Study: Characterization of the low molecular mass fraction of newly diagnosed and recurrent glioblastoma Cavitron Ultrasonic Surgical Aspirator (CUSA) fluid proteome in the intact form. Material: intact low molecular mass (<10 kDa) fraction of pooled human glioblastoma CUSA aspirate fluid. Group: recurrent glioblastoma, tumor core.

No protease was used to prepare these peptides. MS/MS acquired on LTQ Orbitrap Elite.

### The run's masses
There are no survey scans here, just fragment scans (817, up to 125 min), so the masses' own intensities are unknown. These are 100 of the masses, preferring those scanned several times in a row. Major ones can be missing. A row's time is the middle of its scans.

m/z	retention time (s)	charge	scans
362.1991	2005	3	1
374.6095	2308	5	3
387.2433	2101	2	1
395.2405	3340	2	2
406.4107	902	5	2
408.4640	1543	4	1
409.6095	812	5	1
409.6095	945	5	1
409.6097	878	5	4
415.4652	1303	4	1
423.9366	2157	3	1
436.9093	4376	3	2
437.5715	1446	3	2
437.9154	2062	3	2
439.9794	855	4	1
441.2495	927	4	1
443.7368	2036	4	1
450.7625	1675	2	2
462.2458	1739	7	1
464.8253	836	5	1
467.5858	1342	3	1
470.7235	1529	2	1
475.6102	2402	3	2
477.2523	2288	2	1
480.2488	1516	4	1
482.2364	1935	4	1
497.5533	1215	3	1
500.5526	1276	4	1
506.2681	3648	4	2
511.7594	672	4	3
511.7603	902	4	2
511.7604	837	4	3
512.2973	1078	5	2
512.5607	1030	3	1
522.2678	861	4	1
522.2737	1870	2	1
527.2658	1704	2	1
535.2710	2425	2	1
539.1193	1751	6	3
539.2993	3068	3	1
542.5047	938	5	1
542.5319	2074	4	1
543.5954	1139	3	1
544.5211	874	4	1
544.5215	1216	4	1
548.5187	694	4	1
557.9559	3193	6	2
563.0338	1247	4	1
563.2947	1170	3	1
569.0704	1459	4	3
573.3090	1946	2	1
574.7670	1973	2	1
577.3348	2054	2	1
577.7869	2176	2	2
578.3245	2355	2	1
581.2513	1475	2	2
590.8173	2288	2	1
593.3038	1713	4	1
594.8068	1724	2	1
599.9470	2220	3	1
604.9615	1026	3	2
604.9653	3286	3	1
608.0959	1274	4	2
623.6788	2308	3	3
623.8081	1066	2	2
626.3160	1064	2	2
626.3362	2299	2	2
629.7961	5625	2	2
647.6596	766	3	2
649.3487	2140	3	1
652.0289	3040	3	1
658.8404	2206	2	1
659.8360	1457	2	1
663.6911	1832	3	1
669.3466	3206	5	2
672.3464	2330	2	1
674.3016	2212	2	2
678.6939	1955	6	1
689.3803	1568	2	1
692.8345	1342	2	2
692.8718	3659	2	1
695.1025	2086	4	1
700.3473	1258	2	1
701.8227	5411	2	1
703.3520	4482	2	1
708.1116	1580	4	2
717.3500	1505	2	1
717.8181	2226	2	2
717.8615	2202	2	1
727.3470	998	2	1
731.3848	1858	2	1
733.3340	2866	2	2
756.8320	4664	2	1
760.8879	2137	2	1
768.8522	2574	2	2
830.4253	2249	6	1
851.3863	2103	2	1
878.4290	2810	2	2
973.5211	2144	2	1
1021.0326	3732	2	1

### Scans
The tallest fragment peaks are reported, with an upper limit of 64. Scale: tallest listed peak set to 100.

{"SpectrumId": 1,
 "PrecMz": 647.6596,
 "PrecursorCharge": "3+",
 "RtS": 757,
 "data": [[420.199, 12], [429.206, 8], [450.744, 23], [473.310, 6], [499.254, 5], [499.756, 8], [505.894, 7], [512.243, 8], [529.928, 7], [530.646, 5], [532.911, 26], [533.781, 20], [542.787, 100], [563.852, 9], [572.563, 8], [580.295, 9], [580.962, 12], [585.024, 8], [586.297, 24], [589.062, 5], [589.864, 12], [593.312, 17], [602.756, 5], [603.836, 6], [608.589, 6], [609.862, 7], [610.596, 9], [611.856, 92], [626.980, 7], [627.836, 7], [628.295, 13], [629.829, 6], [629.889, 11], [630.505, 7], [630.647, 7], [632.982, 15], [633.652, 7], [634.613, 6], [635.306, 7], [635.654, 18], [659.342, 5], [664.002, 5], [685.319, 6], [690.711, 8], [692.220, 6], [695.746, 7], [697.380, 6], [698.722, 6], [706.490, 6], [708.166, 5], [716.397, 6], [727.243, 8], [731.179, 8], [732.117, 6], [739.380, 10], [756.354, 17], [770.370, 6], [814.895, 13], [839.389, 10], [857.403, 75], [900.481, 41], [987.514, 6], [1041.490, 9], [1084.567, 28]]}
Explained peaks: {"b9-H2O++": 420.199, "b9++": 429.206, "y8++": 450.744, "y4+": 473.310, "b11-H2O++": 512.243, "y10-H2O++": 533.781, "y10++": 542.787, "y17+++": 586.297, "y11++": 593.312, "b6+": 628.295, "b7+": 685.319, "y6+": 716.397, "b8+": 756.354, "y15-H2O++": 770.370, "y16++": 814.895, "b9-H2O+": 839.389, "b9+": 857.403, "y8+": 900.481, "y9+": 987.514, "b11+": 1041.490, "y10+": 1084.567}
Peptide call: SPKAEDGATPSPSNETPKK
Reliability: firm
Source protein: Myristoylated alanine-rich C-kinase substrate (MARCKS, P29966)

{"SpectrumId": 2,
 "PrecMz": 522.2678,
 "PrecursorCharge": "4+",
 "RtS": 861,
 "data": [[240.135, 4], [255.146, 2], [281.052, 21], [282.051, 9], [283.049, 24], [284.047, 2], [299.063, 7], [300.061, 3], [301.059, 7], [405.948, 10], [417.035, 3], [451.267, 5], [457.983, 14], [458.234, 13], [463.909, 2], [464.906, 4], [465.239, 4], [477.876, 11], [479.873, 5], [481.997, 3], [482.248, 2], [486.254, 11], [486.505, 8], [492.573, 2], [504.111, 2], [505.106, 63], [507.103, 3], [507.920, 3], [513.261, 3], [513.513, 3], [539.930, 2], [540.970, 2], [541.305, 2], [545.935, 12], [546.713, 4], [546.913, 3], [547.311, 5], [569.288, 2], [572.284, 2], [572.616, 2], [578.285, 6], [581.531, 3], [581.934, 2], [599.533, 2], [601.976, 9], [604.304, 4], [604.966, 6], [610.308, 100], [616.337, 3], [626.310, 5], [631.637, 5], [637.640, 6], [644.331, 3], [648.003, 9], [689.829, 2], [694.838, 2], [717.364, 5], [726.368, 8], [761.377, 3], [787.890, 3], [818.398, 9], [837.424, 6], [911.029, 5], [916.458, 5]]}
Explained peaks: {"b3-H2O+": 240.135, "y2+": 255.146, "y4+": 451.267, "y16++++": 457.983, "y16++++ 13C": 458.234, "b13+++": 464.906, "b13+++ 13C": 465.239, "y17++++": 486.254, "y17++++ 13C": 486.505, "y13+++": 492.573, "b14+++": 507.920, "b15+++": 545.935, "b16+++": 578.285, "y16+++": 610.308, "y11++": 626.310, "b18+++": 644.331, "y17+++": 648.003, "y12++": 694.838, "b14++": 761.377, "b15++": 818.398, "b17++": 916.458}
Peptide call: GSLPQKSHGRTQDENPVVH
Reliability: firm
Source protein: Myelin basic protein (MBP, P02686)

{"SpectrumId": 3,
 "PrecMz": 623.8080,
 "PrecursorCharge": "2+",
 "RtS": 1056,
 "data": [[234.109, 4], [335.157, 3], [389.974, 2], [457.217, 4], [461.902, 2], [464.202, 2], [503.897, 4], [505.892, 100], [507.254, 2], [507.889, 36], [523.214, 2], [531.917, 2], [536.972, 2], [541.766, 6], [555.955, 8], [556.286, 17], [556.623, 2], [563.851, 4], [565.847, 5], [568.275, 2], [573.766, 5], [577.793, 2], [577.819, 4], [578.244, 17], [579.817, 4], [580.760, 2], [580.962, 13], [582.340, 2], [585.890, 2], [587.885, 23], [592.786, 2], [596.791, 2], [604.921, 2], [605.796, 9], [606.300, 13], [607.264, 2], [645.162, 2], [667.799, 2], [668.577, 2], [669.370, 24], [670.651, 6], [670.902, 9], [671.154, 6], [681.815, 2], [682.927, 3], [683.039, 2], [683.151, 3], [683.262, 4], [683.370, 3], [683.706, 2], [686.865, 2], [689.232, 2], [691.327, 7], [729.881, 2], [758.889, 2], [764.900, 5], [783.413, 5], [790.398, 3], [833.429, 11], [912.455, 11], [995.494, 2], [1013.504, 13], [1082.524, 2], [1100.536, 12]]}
Explained peaks: {"y2+": 234.109, "y3+": 335.157, "b4+": 457.217, "y4+": 464.202, "b9++": 507.254, "b10-H2O++": 541.766, "b5+": 556.286, "y5+": 578.244, "b6+": 669.370, "y6+": 691.327, "b7+": 783.413, "y7+": 790.398, "b8+": 912.455, "b9-H2O+": 995.494, "b9+": 1013.504, "b10-H2O+": 1082.524, "b10+": 1100.536}
Peptide call: RDGQVINETSQ
Reliability: firm
Source protein: Vimentin (VIM, P08670)

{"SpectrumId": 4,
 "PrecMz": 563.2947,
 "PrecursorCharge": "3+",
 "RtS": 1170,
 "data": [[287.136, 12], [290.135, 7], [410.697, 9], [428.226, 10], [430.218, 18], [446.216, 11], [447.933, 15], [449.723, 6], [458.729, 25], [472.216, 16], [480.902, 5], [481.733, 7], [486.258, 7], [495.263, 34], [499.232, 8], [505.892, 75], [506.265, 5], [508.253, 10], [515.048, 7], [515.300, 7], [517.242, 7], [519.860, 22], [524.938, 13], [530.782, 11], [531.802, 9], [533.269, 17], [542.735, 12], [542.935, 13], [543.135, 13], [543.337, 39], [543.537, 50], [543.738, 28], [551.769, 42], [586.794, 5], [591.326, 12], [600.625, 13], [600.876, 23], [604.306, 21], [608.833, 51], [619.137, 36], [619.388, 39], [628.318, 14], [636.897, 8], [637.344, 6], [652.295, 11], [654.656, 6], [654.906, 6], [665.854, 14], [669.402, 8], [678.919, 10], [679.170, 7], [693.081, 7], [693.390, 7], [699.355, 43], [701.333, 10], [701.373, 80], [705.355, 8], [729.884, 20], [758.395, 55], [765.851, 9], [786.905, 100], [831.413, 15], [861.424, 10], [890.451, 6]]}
Explained peaks: {"y4+": 287.136, "y11++": 428.226, "y7+": 472.216, "b13-H2O++": 486.258, "b13++": 495.263, "b14++": 530.782, "b15++": 608.833, "y8+": 628.318, "b16++": 637.344, "b17++": 665.854, "y9+": 699.355, "b18++": 701.373, "b19++": 729.884, "b20++": 758.395, "b21++": 786.905, "b12+": 890.451}
Peptide call: KGPGPGGPGGAGVARGGAGGGP
Reliability: firm
Source protein: Neurogranin (NRGN, Q92686)

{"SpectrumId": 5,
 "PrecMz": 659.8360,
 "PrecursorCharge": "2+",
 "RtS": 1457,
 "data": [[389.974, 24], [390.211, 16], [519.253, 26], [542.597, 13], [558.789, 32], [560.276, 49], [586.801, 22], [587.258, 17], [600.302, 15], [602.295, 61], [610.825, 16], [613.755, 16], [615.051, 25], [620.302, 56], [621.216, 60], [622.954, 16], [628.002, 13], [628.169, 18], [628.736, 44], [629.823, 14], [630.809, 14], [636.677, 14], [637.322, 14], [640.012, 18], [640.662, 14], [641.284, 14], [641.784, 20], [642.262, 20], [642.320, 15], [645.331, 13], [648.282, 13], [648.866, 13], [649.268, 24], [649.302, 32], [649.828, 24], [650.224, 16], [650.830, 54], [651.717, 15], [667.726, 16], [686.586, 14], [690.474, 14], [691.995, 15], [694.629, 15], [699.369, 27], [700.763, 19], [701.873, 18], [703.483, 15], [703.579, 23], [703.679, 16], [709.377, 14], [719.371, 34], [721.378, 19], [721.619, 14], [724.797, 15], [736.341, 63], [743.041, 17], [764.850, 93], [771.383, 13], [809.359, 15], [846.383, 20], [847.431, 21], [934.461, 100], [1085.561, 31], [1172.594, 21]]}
Explained peaks: {"y3+": 390.211, "y4+": 519.253, "y10-H2O++": 558.789, "b11++": 586.801, "b6+": 600.302, "y5-H2O+": 602.295, "y5+": 620.302, "precursor-H2O++": 650.830, "b7+": 699.369, "y6+": 719.371, "y7+": 847.431, "y8+": 934.461, "b10+": 1085.561, "b11+": 1172.594}
Peptide call: SPTVSQVTERSQ
Reliability: firm
Source protein: Ankyrin-1 (ANK1, P16157)

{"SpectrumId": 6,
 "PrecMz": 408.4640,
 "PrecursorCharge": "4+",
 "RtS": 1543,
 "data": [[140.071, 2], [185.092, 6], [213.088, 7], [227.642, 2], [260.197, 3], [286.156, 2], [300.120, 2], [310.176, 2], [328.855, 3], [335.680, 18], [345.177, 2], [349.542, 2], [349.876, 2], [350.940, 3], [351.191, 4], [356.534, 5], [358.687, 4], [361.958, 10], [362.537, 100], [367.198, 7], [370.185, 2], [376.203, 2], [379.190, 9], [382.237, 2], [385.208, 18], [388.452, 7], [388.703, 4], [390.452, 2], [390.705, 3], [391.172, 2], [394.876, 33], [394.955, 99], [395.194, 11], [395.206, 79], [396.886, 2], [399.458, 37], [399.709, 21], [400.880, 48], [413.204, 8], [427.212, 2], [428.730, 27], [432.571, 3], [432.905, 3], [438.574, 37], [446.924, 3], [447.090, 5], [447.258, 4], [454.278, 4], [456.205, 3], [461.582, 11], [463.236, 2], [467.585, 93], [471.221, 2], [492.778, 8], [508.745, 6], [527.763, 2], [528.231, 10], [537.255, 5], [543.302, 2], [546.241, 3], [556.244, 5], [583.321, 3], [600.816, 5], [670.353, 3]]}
Explained peaks: {"b2-H2O+": 213.088, "y4++": 227.642, "y2+": 260.197, "y8+++": 286.156, "b3-H2O+": 300.120, "y9+++": 328.855, "y6++": 335.680, "int. DTK": 345.177, "y13++++": 350.940, "y13++++ 13C": 351.191, "y10+++": 362.537, "y14++++": 376.203, "b7-H2O++": 379.190, "y11+++": 400.880, "b4-H2O+": 413.204, "y8++": 428.730, "y12+++": 438.574, "y4+": 454.278, "y13+++": 467.585, "y9++": 492.778, "b5-H2O+": 528.231, "y10++": 543.302, "b5+": 546.241, "y5+": 583.321, "y11++": 600.816, "y6+": 670.353}
Peptide call: ETSLDTKSVSEGHLK
Reliability: firm
Source protein: Glial fibrillary acidic protein (GFAP, P14136)

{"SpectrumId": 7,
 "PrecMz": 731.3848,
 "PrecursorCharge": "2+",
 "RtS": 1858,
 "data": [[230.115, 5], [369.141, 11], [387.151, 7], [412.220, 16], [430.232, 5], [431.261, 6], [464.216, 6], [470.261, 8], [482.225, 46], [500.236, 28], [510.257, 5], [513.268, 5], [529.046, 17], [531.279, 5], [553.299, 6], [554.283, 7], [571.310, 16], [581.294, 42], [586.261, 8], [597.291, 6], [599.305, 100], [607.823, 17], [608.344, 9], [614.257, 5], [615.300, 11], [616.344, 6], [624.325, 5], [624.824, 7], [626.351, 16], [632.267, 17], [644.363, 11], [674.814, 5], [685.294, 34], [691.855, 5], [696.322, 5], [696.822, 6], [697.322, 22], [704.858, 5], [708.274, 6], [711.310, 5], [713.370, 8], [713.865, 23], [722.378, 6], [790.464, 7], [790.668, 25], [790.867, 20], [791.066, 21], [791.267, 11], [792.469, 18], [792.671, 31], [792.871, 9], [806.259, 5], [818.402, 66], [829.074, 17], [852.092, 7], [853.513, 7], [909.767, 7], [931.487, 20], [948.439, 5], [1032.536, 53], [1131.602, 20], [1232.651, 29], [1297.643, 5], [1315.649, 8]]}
Explained peaks: {"b2+": 230.115, "b4-H2O+": 412.220, "b4+": 430.232, "y4+": 431.261, "b5-H2O+": 513.268, "b5+": 531.279, "y12-H2O++": 607.823, "y6+": 616.344, "b6-H2O+": 626.351, "b6+": 644.363, "precursor-H2O++": 722.378, "y8+": 818.402, "y9+": 931.487, "y10+": 1032.536, "y11+": 1131.602, "y12+": 1232.651, "b13-H2O+": 1297.643, "b13+": 1315.649}
Peptide call: TQTVTISDNANAVK
Reliability: firm
Source protein: Protein 4.1 (EPB41, P11171)

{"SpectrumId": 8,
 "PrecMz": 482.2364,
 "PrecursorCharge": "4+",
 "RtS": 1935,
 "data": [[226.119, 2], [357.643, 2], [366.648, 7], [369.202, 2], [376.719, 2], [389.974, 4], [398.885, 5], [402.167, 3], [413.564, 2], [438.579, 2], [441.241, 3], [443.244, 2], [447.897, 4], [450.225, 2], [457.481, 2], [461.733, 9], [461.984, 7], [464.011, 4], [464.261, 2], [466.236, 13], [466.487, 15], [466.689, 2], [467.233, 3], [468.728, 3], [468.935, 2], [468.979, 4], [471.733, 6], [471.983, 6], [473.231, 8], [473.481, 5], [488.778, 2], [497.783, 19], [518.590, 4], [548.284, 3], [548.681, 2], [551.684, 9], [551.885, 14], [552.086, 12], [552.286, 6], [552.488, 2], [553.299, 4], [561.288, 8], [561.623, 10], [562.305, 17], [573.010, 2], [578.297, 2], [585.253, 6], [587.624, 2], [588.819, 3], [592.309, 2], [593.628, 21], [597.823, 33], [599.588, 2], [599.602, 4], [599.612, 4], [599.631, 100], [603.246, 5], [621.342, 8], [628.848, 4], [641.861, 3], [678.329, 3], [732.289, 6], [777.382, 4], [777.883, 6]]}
Explained peaks: {"b6-H2O++": 357.643, "b6++": 366.648, "y6++": 376.719, "y10+++": 398.885, "b7++": 402.167, "y7++": 441.241, "y11+++": 447.897, "precursor-CH4SO++++": 466.236, "precursor-CH4SO++++ 13C": 466.487, "b8++": 466.689, "y8-H2O++": 488.778, "y8++": 497.783, "y13+++": 518.590, "y9-H2O++": 553.299, "y14+++": 561.288, "y14+++ 13C": 561.623, "y9++": 562.305, "b5+": 585.253, "y10-H2O++": 588.819, "y10++": 597.823, "y15+++": 599.631, "b6+": 732.289, "y13++": 777.382, "y13++ 13C": 777.883}
Peptide call: [+42.0106]-SDKPDM[+15.9949]AEIEKFDKSK
Reliability: firm
Source protein: Thymosin beta-4 (TMSB4X, P62328)

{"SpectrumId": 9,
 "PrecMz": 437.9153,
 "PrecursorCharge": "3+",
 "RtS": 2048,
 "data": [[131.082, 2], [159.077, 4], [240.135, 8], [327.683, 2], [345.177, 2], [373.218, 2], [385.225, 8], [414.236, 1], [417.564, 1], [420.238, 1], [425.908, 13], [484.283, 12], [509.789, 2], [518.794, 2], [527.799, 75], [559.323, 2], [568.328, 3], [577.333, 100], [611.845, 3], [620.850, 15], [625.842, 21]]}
Explained peaks: {"a2+": 131.082, "b2+": 159.077, "b3-H2O+": 240.135, "y5++": 327.683, "b4+": 345.177, "y10+++": 385.225, "y11+++": 414.236, "y8++": 484.283, "y9-H2O++": 518.794, "y9++": 527.799, "y10-H2O++": 568.328, "y10++": 577.333, "y11-H2O++": 611.845, "y11++": 620.850}
Peptide call: ASVSTVLTSKYR
Reliability: good
Source protein: Hemoglobin subunit alpha (HBA1, P69905) (or a close relative)

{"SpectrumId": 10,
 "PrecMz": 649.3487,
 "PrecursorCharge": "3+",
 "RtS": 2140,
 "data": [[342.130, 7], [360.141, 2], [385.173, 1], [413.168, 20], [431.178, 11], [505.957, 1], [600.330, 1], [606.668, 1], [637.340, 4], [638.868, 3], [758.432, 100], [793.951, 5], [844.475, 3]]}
Explained peaks: {"b3-H2O+": 342.130, "b3+": 360.141, "b4-H2O+": 413.168, "b4+": 431.178, "y13++": 638.868, "y16++": 758.432, "y17++": 793.951, "y18++": 844.475}
Peptide call: [+42.0106]-SETAPAAPAAPAPAEKTPVK
Reliability: tentative
Source protein: Histone H1.4 (H1-4, P10412), if the peptide is right

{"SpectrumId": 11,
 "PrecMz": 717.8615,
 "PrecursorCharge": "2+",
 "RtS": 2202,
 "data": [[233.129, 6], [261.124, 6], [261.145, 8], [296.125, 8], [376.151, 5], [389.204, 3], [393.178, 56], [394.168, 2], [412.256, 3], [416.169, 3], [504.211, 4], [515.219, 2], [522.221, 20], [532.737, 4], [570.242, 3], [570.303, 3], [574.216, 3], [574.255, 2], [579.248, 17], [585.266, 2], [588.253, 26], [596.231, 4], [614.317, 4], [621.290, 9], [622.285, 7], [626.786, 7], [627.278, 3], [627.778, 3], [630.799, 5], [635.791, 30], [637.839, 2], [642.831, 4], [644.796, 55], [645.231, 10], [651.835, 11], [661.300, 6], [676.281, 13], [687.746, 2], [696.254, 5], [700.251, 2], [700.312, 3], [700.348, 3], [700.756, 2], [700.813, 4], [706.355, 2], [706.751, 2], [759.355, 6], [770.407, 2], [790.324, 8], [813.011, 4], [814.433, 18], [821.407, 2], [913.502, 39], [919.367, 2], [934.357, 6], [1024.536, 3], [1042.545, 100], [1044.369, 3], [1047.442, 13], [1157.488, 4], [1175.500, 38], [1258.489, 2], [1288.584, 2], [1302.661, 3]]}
Explained peaks: {"int. PY-CO": 233.129, "int. PY": 261.124, "y2+": 296.125, "y3-NH3+": 376.151, "y3+": 393.178, "b4+": 412.256, "y4-H2O+": 504.211, "y4+": 522.221, "b11++": 570.303, "b6+": 614.317, "y5+": 621.290, "b12-H2O++": 642.831, "b12++": 651.835, "b8+": 814.433, "y7+": 821.407, "b9+": 913.502, "b10-H2O+": 1024.536, "b10+": 1042.545, "b12+": 1302.661}
Peptide call: SPKVSDTVVEPYN
Reliability: firm
Source protein: Tubulin beta-4A chain (TUBB4A, P04350) (or a close relative)

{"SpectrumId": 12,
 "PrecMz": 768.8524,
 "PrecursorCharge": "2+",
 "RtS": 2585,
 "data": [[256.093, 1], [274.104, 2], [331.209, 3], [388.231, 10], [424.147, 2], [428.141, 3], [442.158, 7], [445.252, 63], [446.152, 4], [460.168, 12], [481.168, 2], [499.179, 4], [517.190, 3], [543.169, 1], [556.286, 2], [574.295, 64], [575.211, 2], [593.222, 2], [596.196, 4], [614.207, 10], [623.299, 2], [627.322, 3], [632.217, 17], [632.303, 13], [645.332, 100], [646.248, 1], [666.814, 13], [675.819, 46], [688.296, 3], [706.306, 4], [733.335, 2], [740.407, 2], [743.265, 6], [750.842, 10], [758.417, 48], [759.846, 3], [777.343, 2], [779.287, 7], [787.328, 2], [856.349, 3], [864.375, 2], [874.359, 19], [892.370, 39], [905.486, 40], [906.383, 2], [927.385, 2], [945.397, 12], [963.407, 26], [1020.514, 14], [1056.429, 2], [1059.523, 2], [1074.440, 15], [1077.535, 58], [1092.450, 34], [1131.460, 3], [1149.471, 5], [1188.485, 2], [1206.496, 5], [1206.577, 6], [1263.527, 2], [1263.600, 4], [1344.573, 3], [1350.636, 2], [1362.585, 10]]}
Explained peaks: {"b3-H2O+": 256.093, "b3+": 274.104, "y3+": 331.209, "y4+": 388.231, "b5-H2O+": 442.158, "y5+": 445.252, "b5+": 460.168, "b6-H2O+": 499.179, "b6+": 517.190, "y6-H2O+": 556.286, "y6+": 574.295, "b7-H2O+": 614.207, "y13-H2O++": 623.299, "y7-H2O+": 627.322, "b7+": 632.217, "y13++": 632.303, "y7+": 645.332, "y14-H2O++": 666.814, "y14++": 675.819, "y15++": 733.335, "y8-H2O+": 740.407, "y8+": 758.417, "precursor-H2O++": 759.846, "b8+": 779.287, "a9+": 864.375, "b9-H2O+": 874.359, "b9+": 892.370, "y9+": 905.486, "b10-H2O+": 945.397, "b10+": 963.407, "y10+": 1020.514, "y11-H2O+": 1059.523, "b11-H2O+": 1074.440, "y11+": 1077.535, "b11+": 1092.450, "b12-H2O+": 1131.460, "b12+": 1149.471, "b13-H2O+": 1188.485, "b13+": 1206.496, "y12+": 1206.577, "y13+": 1263.600, "b15-H2O+": 1344.573, "y14+": 1350.636, "b15+": 1362.585}
Peptide call: ADSGEGDFLAEGGGVR
Reliability: firm
Source protein: Fibrinogen alpha chain (FGA, P02671)

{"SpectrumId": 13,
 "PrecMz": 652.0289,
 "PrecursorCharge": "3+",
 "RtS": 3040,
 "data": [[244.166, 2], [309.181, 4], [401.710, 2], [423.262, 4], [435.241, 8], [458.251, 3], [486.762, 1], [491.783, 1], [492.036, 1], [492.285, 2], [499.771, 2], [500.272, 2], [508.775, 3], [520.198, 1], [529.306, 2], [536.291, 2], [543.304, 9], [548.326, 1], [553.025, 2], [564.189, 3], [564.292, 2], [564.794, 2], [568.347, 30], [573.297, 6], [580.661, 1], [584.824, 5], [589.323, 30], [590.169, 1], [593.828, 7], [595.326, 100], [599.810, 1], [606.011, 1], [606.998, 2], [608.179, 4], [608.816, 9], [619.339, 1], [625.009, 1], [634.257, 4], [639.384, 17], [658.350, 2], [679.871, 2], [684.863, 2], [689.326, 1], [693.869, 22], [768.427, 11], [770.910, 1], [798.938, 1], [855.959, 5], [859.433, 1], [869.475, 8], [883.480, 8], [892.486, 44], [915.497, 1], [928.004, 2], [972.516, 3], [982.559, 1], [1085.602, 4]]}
Explained peaks: {"y2+": 244.166, "y8++": 435.241, "b9++": 486.762, "y9++": 491.783, "b10++": 543.304, "y10++": 548.326, "y5+": 568.347, "b11-H2O++": 584.824, "b11++": 593.828, "y16+++": 595.326, "y6+": 639.384, "b12++": 658.350, "b13-H2O++": 684.863, "int. PEEHPV": 689.326, "b13++": 693.869, "y7+": 768.427, "b15++": 798.938, "b16++": 855.959, "b8+": 859.433, "y8+": 869.475, "y16-H2O++": 883.480, "y16++": 892.486, "y17++": 928.004, "b9+": 972.516, "y9+": 982.559, "b10+": 1085.602}
Peptide call: VAPEEHPVLLTEAPLNPK
Reliability: good
Could also be: VAPDEHPILLTEAPLNPK - speculative
Different peptides fit this precursor.
Source protein: Actin, cytoplasmic 1 (ACTB, P60709) (or a close relative)

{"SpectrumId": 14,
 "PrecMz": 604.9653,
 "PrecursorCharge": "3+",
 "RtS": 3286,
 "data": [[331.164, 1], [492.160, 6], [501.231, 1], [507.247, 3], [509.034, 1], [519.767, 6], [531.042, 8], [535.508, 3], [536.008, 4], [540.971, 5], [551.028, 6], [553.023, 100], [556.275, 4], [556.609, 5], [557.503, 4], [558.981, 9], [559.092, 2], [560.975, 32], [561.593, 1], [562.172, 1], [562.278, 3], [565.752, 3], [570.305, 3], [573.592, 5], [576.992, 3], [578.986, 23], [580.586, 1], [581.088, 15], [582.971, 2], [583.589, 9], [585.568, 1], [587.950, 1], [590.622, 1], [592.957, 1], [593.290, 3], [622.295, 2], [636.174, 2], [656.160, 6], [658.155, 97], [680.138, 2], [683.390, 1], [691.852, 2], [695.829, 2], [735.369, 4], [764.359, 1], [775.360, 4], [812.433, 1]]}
Explained peaks: {"b10++": 501.231, "y9++": 519.767, "y15+++": 562.278, "b11++": 565.752, "y5+": 570.305, "b12++": 622.295, "y6+": 683.390, "y12++": 691.852, "b13++": 695.829, "y13++": 735.369, "b14++": 764.359, "b8+": 775.360, "y7+": 812.433}
Peptide call: GASQSDKTPEELFHPLG
Reliability: good
Source protein: Solute carrier family 2, facilitated glucose transporter member 1 (SLC2A1, P11166)

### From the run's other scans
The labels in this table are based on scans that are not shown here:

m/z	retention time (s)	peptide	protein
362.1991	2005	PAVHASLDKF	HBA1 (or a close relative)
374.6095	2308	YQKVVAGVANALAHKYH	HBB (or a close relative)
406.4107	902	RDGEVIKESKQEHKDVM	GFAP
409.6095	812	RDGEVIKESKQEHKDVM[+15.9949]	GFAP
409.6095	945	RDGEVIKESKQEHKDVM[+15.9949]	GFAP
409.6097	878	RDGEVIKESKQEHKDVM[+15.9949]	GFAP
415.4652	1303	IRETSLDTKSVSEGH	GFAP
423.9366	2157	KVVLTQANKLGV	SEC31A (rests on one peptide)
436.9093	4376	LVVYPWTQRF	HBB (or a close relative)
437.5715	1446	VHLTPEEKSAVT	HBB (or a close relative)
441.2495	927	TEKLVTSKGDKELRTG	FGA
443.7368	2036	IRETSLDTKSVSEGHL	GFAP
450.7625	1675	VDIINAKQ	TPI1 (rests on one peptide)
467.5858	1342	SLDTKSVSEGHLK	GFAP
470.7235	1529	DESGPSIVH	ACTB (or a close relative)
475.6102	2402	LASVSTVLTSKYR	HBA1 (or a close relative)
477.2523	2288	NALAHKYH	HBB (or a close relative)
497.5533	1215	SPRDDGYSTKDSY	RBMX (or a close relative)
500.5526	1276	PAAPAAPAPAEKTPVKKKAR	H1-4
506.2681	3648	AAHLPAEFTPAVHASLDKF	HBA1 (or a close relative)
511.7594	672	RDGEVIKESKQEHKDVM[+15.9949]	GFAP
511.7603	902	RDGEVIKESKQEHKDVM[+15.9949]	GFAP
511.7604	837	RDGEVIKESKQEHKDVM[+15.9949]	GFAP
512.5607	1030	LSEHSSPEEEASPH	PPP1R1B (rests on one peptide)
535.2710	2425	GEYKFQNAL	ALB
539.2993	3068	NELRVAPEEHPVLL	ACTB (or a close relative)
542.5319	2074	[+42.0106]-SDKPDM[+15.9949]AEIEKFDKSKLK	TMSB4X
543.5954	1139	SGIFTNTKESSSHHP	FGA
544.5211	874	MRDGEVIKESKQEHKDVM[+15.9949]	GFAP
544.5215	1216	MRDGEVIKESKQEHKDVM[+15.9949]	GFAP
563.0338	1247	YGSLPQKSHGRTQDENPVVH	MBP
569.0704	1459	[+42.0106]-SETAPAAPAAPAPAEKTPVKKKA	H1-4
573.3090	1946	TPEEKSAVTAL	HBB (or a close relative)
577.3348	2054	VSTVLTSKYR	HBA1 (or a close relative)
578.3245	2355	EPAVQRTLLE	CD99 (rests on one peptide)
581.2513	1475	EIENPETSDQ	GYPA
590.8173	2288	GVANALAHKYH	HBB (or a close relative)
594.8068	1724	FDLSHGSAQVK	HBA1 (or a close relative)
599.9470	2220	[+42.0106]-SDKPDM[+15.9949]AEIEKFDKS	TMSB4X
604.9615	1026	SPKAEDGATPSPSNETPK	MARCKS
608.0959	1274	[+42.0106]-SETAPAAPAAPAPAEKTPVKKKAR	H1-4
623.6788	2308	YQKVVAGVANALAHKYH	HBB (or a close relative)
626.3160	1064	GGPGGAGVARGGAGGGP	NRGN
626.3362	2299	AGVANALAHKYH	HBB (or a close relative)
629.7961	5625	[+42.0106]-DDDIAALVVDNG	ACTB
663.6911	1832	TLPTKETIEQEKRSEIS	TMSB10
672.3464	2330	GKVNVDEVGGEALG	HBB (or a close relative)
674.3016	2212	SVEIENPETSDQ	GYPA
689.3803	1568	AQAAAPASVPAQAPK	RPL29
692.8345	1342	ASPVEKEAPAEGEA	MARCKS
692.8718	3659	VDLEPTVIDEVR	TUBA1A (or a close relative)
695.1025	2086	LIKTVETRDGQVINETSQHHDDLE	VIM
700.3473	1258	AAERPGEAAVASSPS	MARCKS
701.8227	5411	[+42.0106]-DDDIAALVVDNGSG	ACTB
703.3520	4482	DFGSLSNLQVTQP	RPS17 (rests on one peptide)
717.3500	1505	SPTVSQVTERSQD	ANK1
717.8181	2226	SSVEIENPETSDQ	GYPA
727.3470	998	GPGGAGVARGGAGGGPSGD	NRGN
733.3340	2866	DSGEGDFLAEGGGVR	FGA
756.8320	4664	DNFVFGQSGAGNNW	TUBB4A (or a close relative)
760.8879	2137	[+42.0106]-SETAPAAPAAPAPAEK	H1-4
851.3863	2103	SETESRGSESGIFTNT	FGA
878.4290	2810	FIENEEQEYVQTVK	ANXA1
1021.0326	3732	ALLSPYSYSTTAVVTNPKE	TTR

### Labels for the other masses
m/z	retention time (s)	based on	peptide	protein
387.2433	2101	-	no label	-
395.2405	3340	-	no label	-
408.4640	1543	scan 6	ETSLDTKSVSEGHLK	GFAP
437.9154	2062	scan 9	ASVSTVLTSKYR	HBA1 (or a close relative)
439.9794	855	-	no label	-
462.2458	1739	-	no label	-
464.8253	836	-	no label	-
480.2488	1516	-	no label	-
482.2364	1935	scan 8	[+42.0106]-SDKPDM[+15.9949]AEIEKFDKSK	TMSB4X
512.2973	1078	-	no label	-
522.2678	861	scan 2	GSLPQKSHGRTQDENPVVH	MBP
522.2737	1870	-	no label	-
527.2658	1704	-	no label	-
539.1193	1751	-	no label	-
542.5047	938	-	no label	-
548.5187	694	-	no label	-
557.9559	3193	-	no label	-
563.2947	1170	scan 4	KGPGPGGPGGAGVARGGAGGGP	NRGN
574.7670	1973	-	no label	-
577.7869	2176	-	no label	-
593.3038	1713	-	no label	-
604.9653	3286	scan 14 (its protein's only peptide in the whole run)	GASQSDKTPEELFHPLG	SLC2A1 (rests on one peptide)
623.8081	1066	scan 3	RDGQVINETSQ	VIM
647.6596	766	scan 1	SPKAEDGATPSPSNETPKK	MARCKS
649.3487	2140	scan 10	[+42.0106]-SETAPAAPAAPAPAEKTPVK (uncertain)	H1-4, if the peptide is right
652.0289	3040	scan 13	VAPEEHPVLLTEAPLNPK	ACTB (or a close relative)
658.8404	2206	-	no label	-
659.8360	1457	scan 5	SPTVSQVTERSQ	ANK1
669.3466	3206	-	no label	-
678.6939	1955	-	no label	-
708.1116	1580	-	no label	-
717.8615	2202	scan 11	SPKVSDTVVEPYN	TUBB4A (or a close relative)
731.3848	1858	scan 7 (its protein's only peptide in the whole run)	TQTVTISDNANAVK	EPB41 (rests on one peptide)
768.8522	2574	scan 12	ADSGEGDFLAEGGGVR	FGA
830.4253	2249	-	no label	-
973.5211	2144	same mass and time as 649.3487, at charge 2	[+42.0106]-SETAPAAPAAPAPAEKTPVK (uncertain)	H1-4, if the peptide is right

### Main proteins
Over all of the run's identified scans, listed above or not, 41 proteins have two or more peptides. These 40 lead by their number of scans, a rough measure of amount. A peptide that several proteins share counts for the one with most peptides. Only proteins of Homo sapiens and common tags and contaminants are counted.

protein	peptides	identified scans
Hemoglobin subunit beta (HBB, P68871)	25	273
Glial fibrillary acidic protein (GFAP, P14136)	26	58
Histone H1.4 (H1-4, P10412)	30	35
Hemoglobin subunit alpha (HBA1, P69905)	23	35
Vimentin (VIM, P08670)	25	31
Actin, cytoplasmic 1 (ACTB, P60709)	21	22
Myelin basic protein (MBP, P02686)	21	22
Fibrinogen alpha chain (FGA, P02671)	19	21
Tubulin alpha-1A chain (TUBA1A, Q71U36) (or a close relative)	15	16
Thymosin beta-4 (TMSB4X, P62328)	9	13
Myristoylated alanine-rich C-kinase substrate (MARCKS, P29966)	6	10
Neurogranin (NRGN, Q92686)	8	9
Tubulin beta-4A chain (TUBB4A, P04350) (or a close relative)	6	7
Glycophorin-A (GYPA, P02724)	5	7
Glyceraldehyde-3-phosphate dehydrogenase (GAPDH, P04406)	6	6
Histone H1.5 (H1-5, P16401)	5	6
Macrophage migration inhibitory factor (MIF, P14174)	5	6
Annexin A1 (ANXA1, P04083)	4	6
Dihydropyrimidinase-related protein 2 (DPYSL2, Q16555)	3	6
Non-histone chromosomal protein HMG-17 (HMGN2, P05204)	3	6
Microtubule-associated protein 4 (MAP4, P27816)	5	5
Elongation factor 1-alpha 1 (EEF1A1, P68104) (or a close relative)	3	4
Flavin reductase (NADPH) (BLVRB, P30043)	3	4
Histone H1.2 (H1-2, P16403)	3	4
Thymosin beta-10 (TMSB10, P63313)	3	3
Histone H1.3 (H1-3, P16402)	2	3
Excitatory amino acid transporter 1 (SLC1A3, P43003)	2	3
Histone H1.0 (H1-0, P07305)	2	2
Histone H4 (H4C1, P62805)	2	2
High mobility group nucleosome-binding domain-containing protein 3 (HMGN3, Q15651)	2	2
Fibrinogen beta chain (FGB, P02675)	2	2
Synapsin-1 (SYN1, P17600)	2	2
Albumin (ALB, P02768)	2	2
Glycophorin-C (GYPC, P04921)	2	2
Transthyretin (TTR, P02766)	2	2
CD44 antigen (CD44, P16070)	2	2
Large ribosomal subunit protein eL29 (RPL29, P47914)	2	2
Ankyrin-1 (ANK1, P16157)	2	2
RNA-binding motif protein, X chromosome (RBMX, P38159) (or a close relative)	2	2
Pyruvate kinase PKM (PKM, P14618)	2	2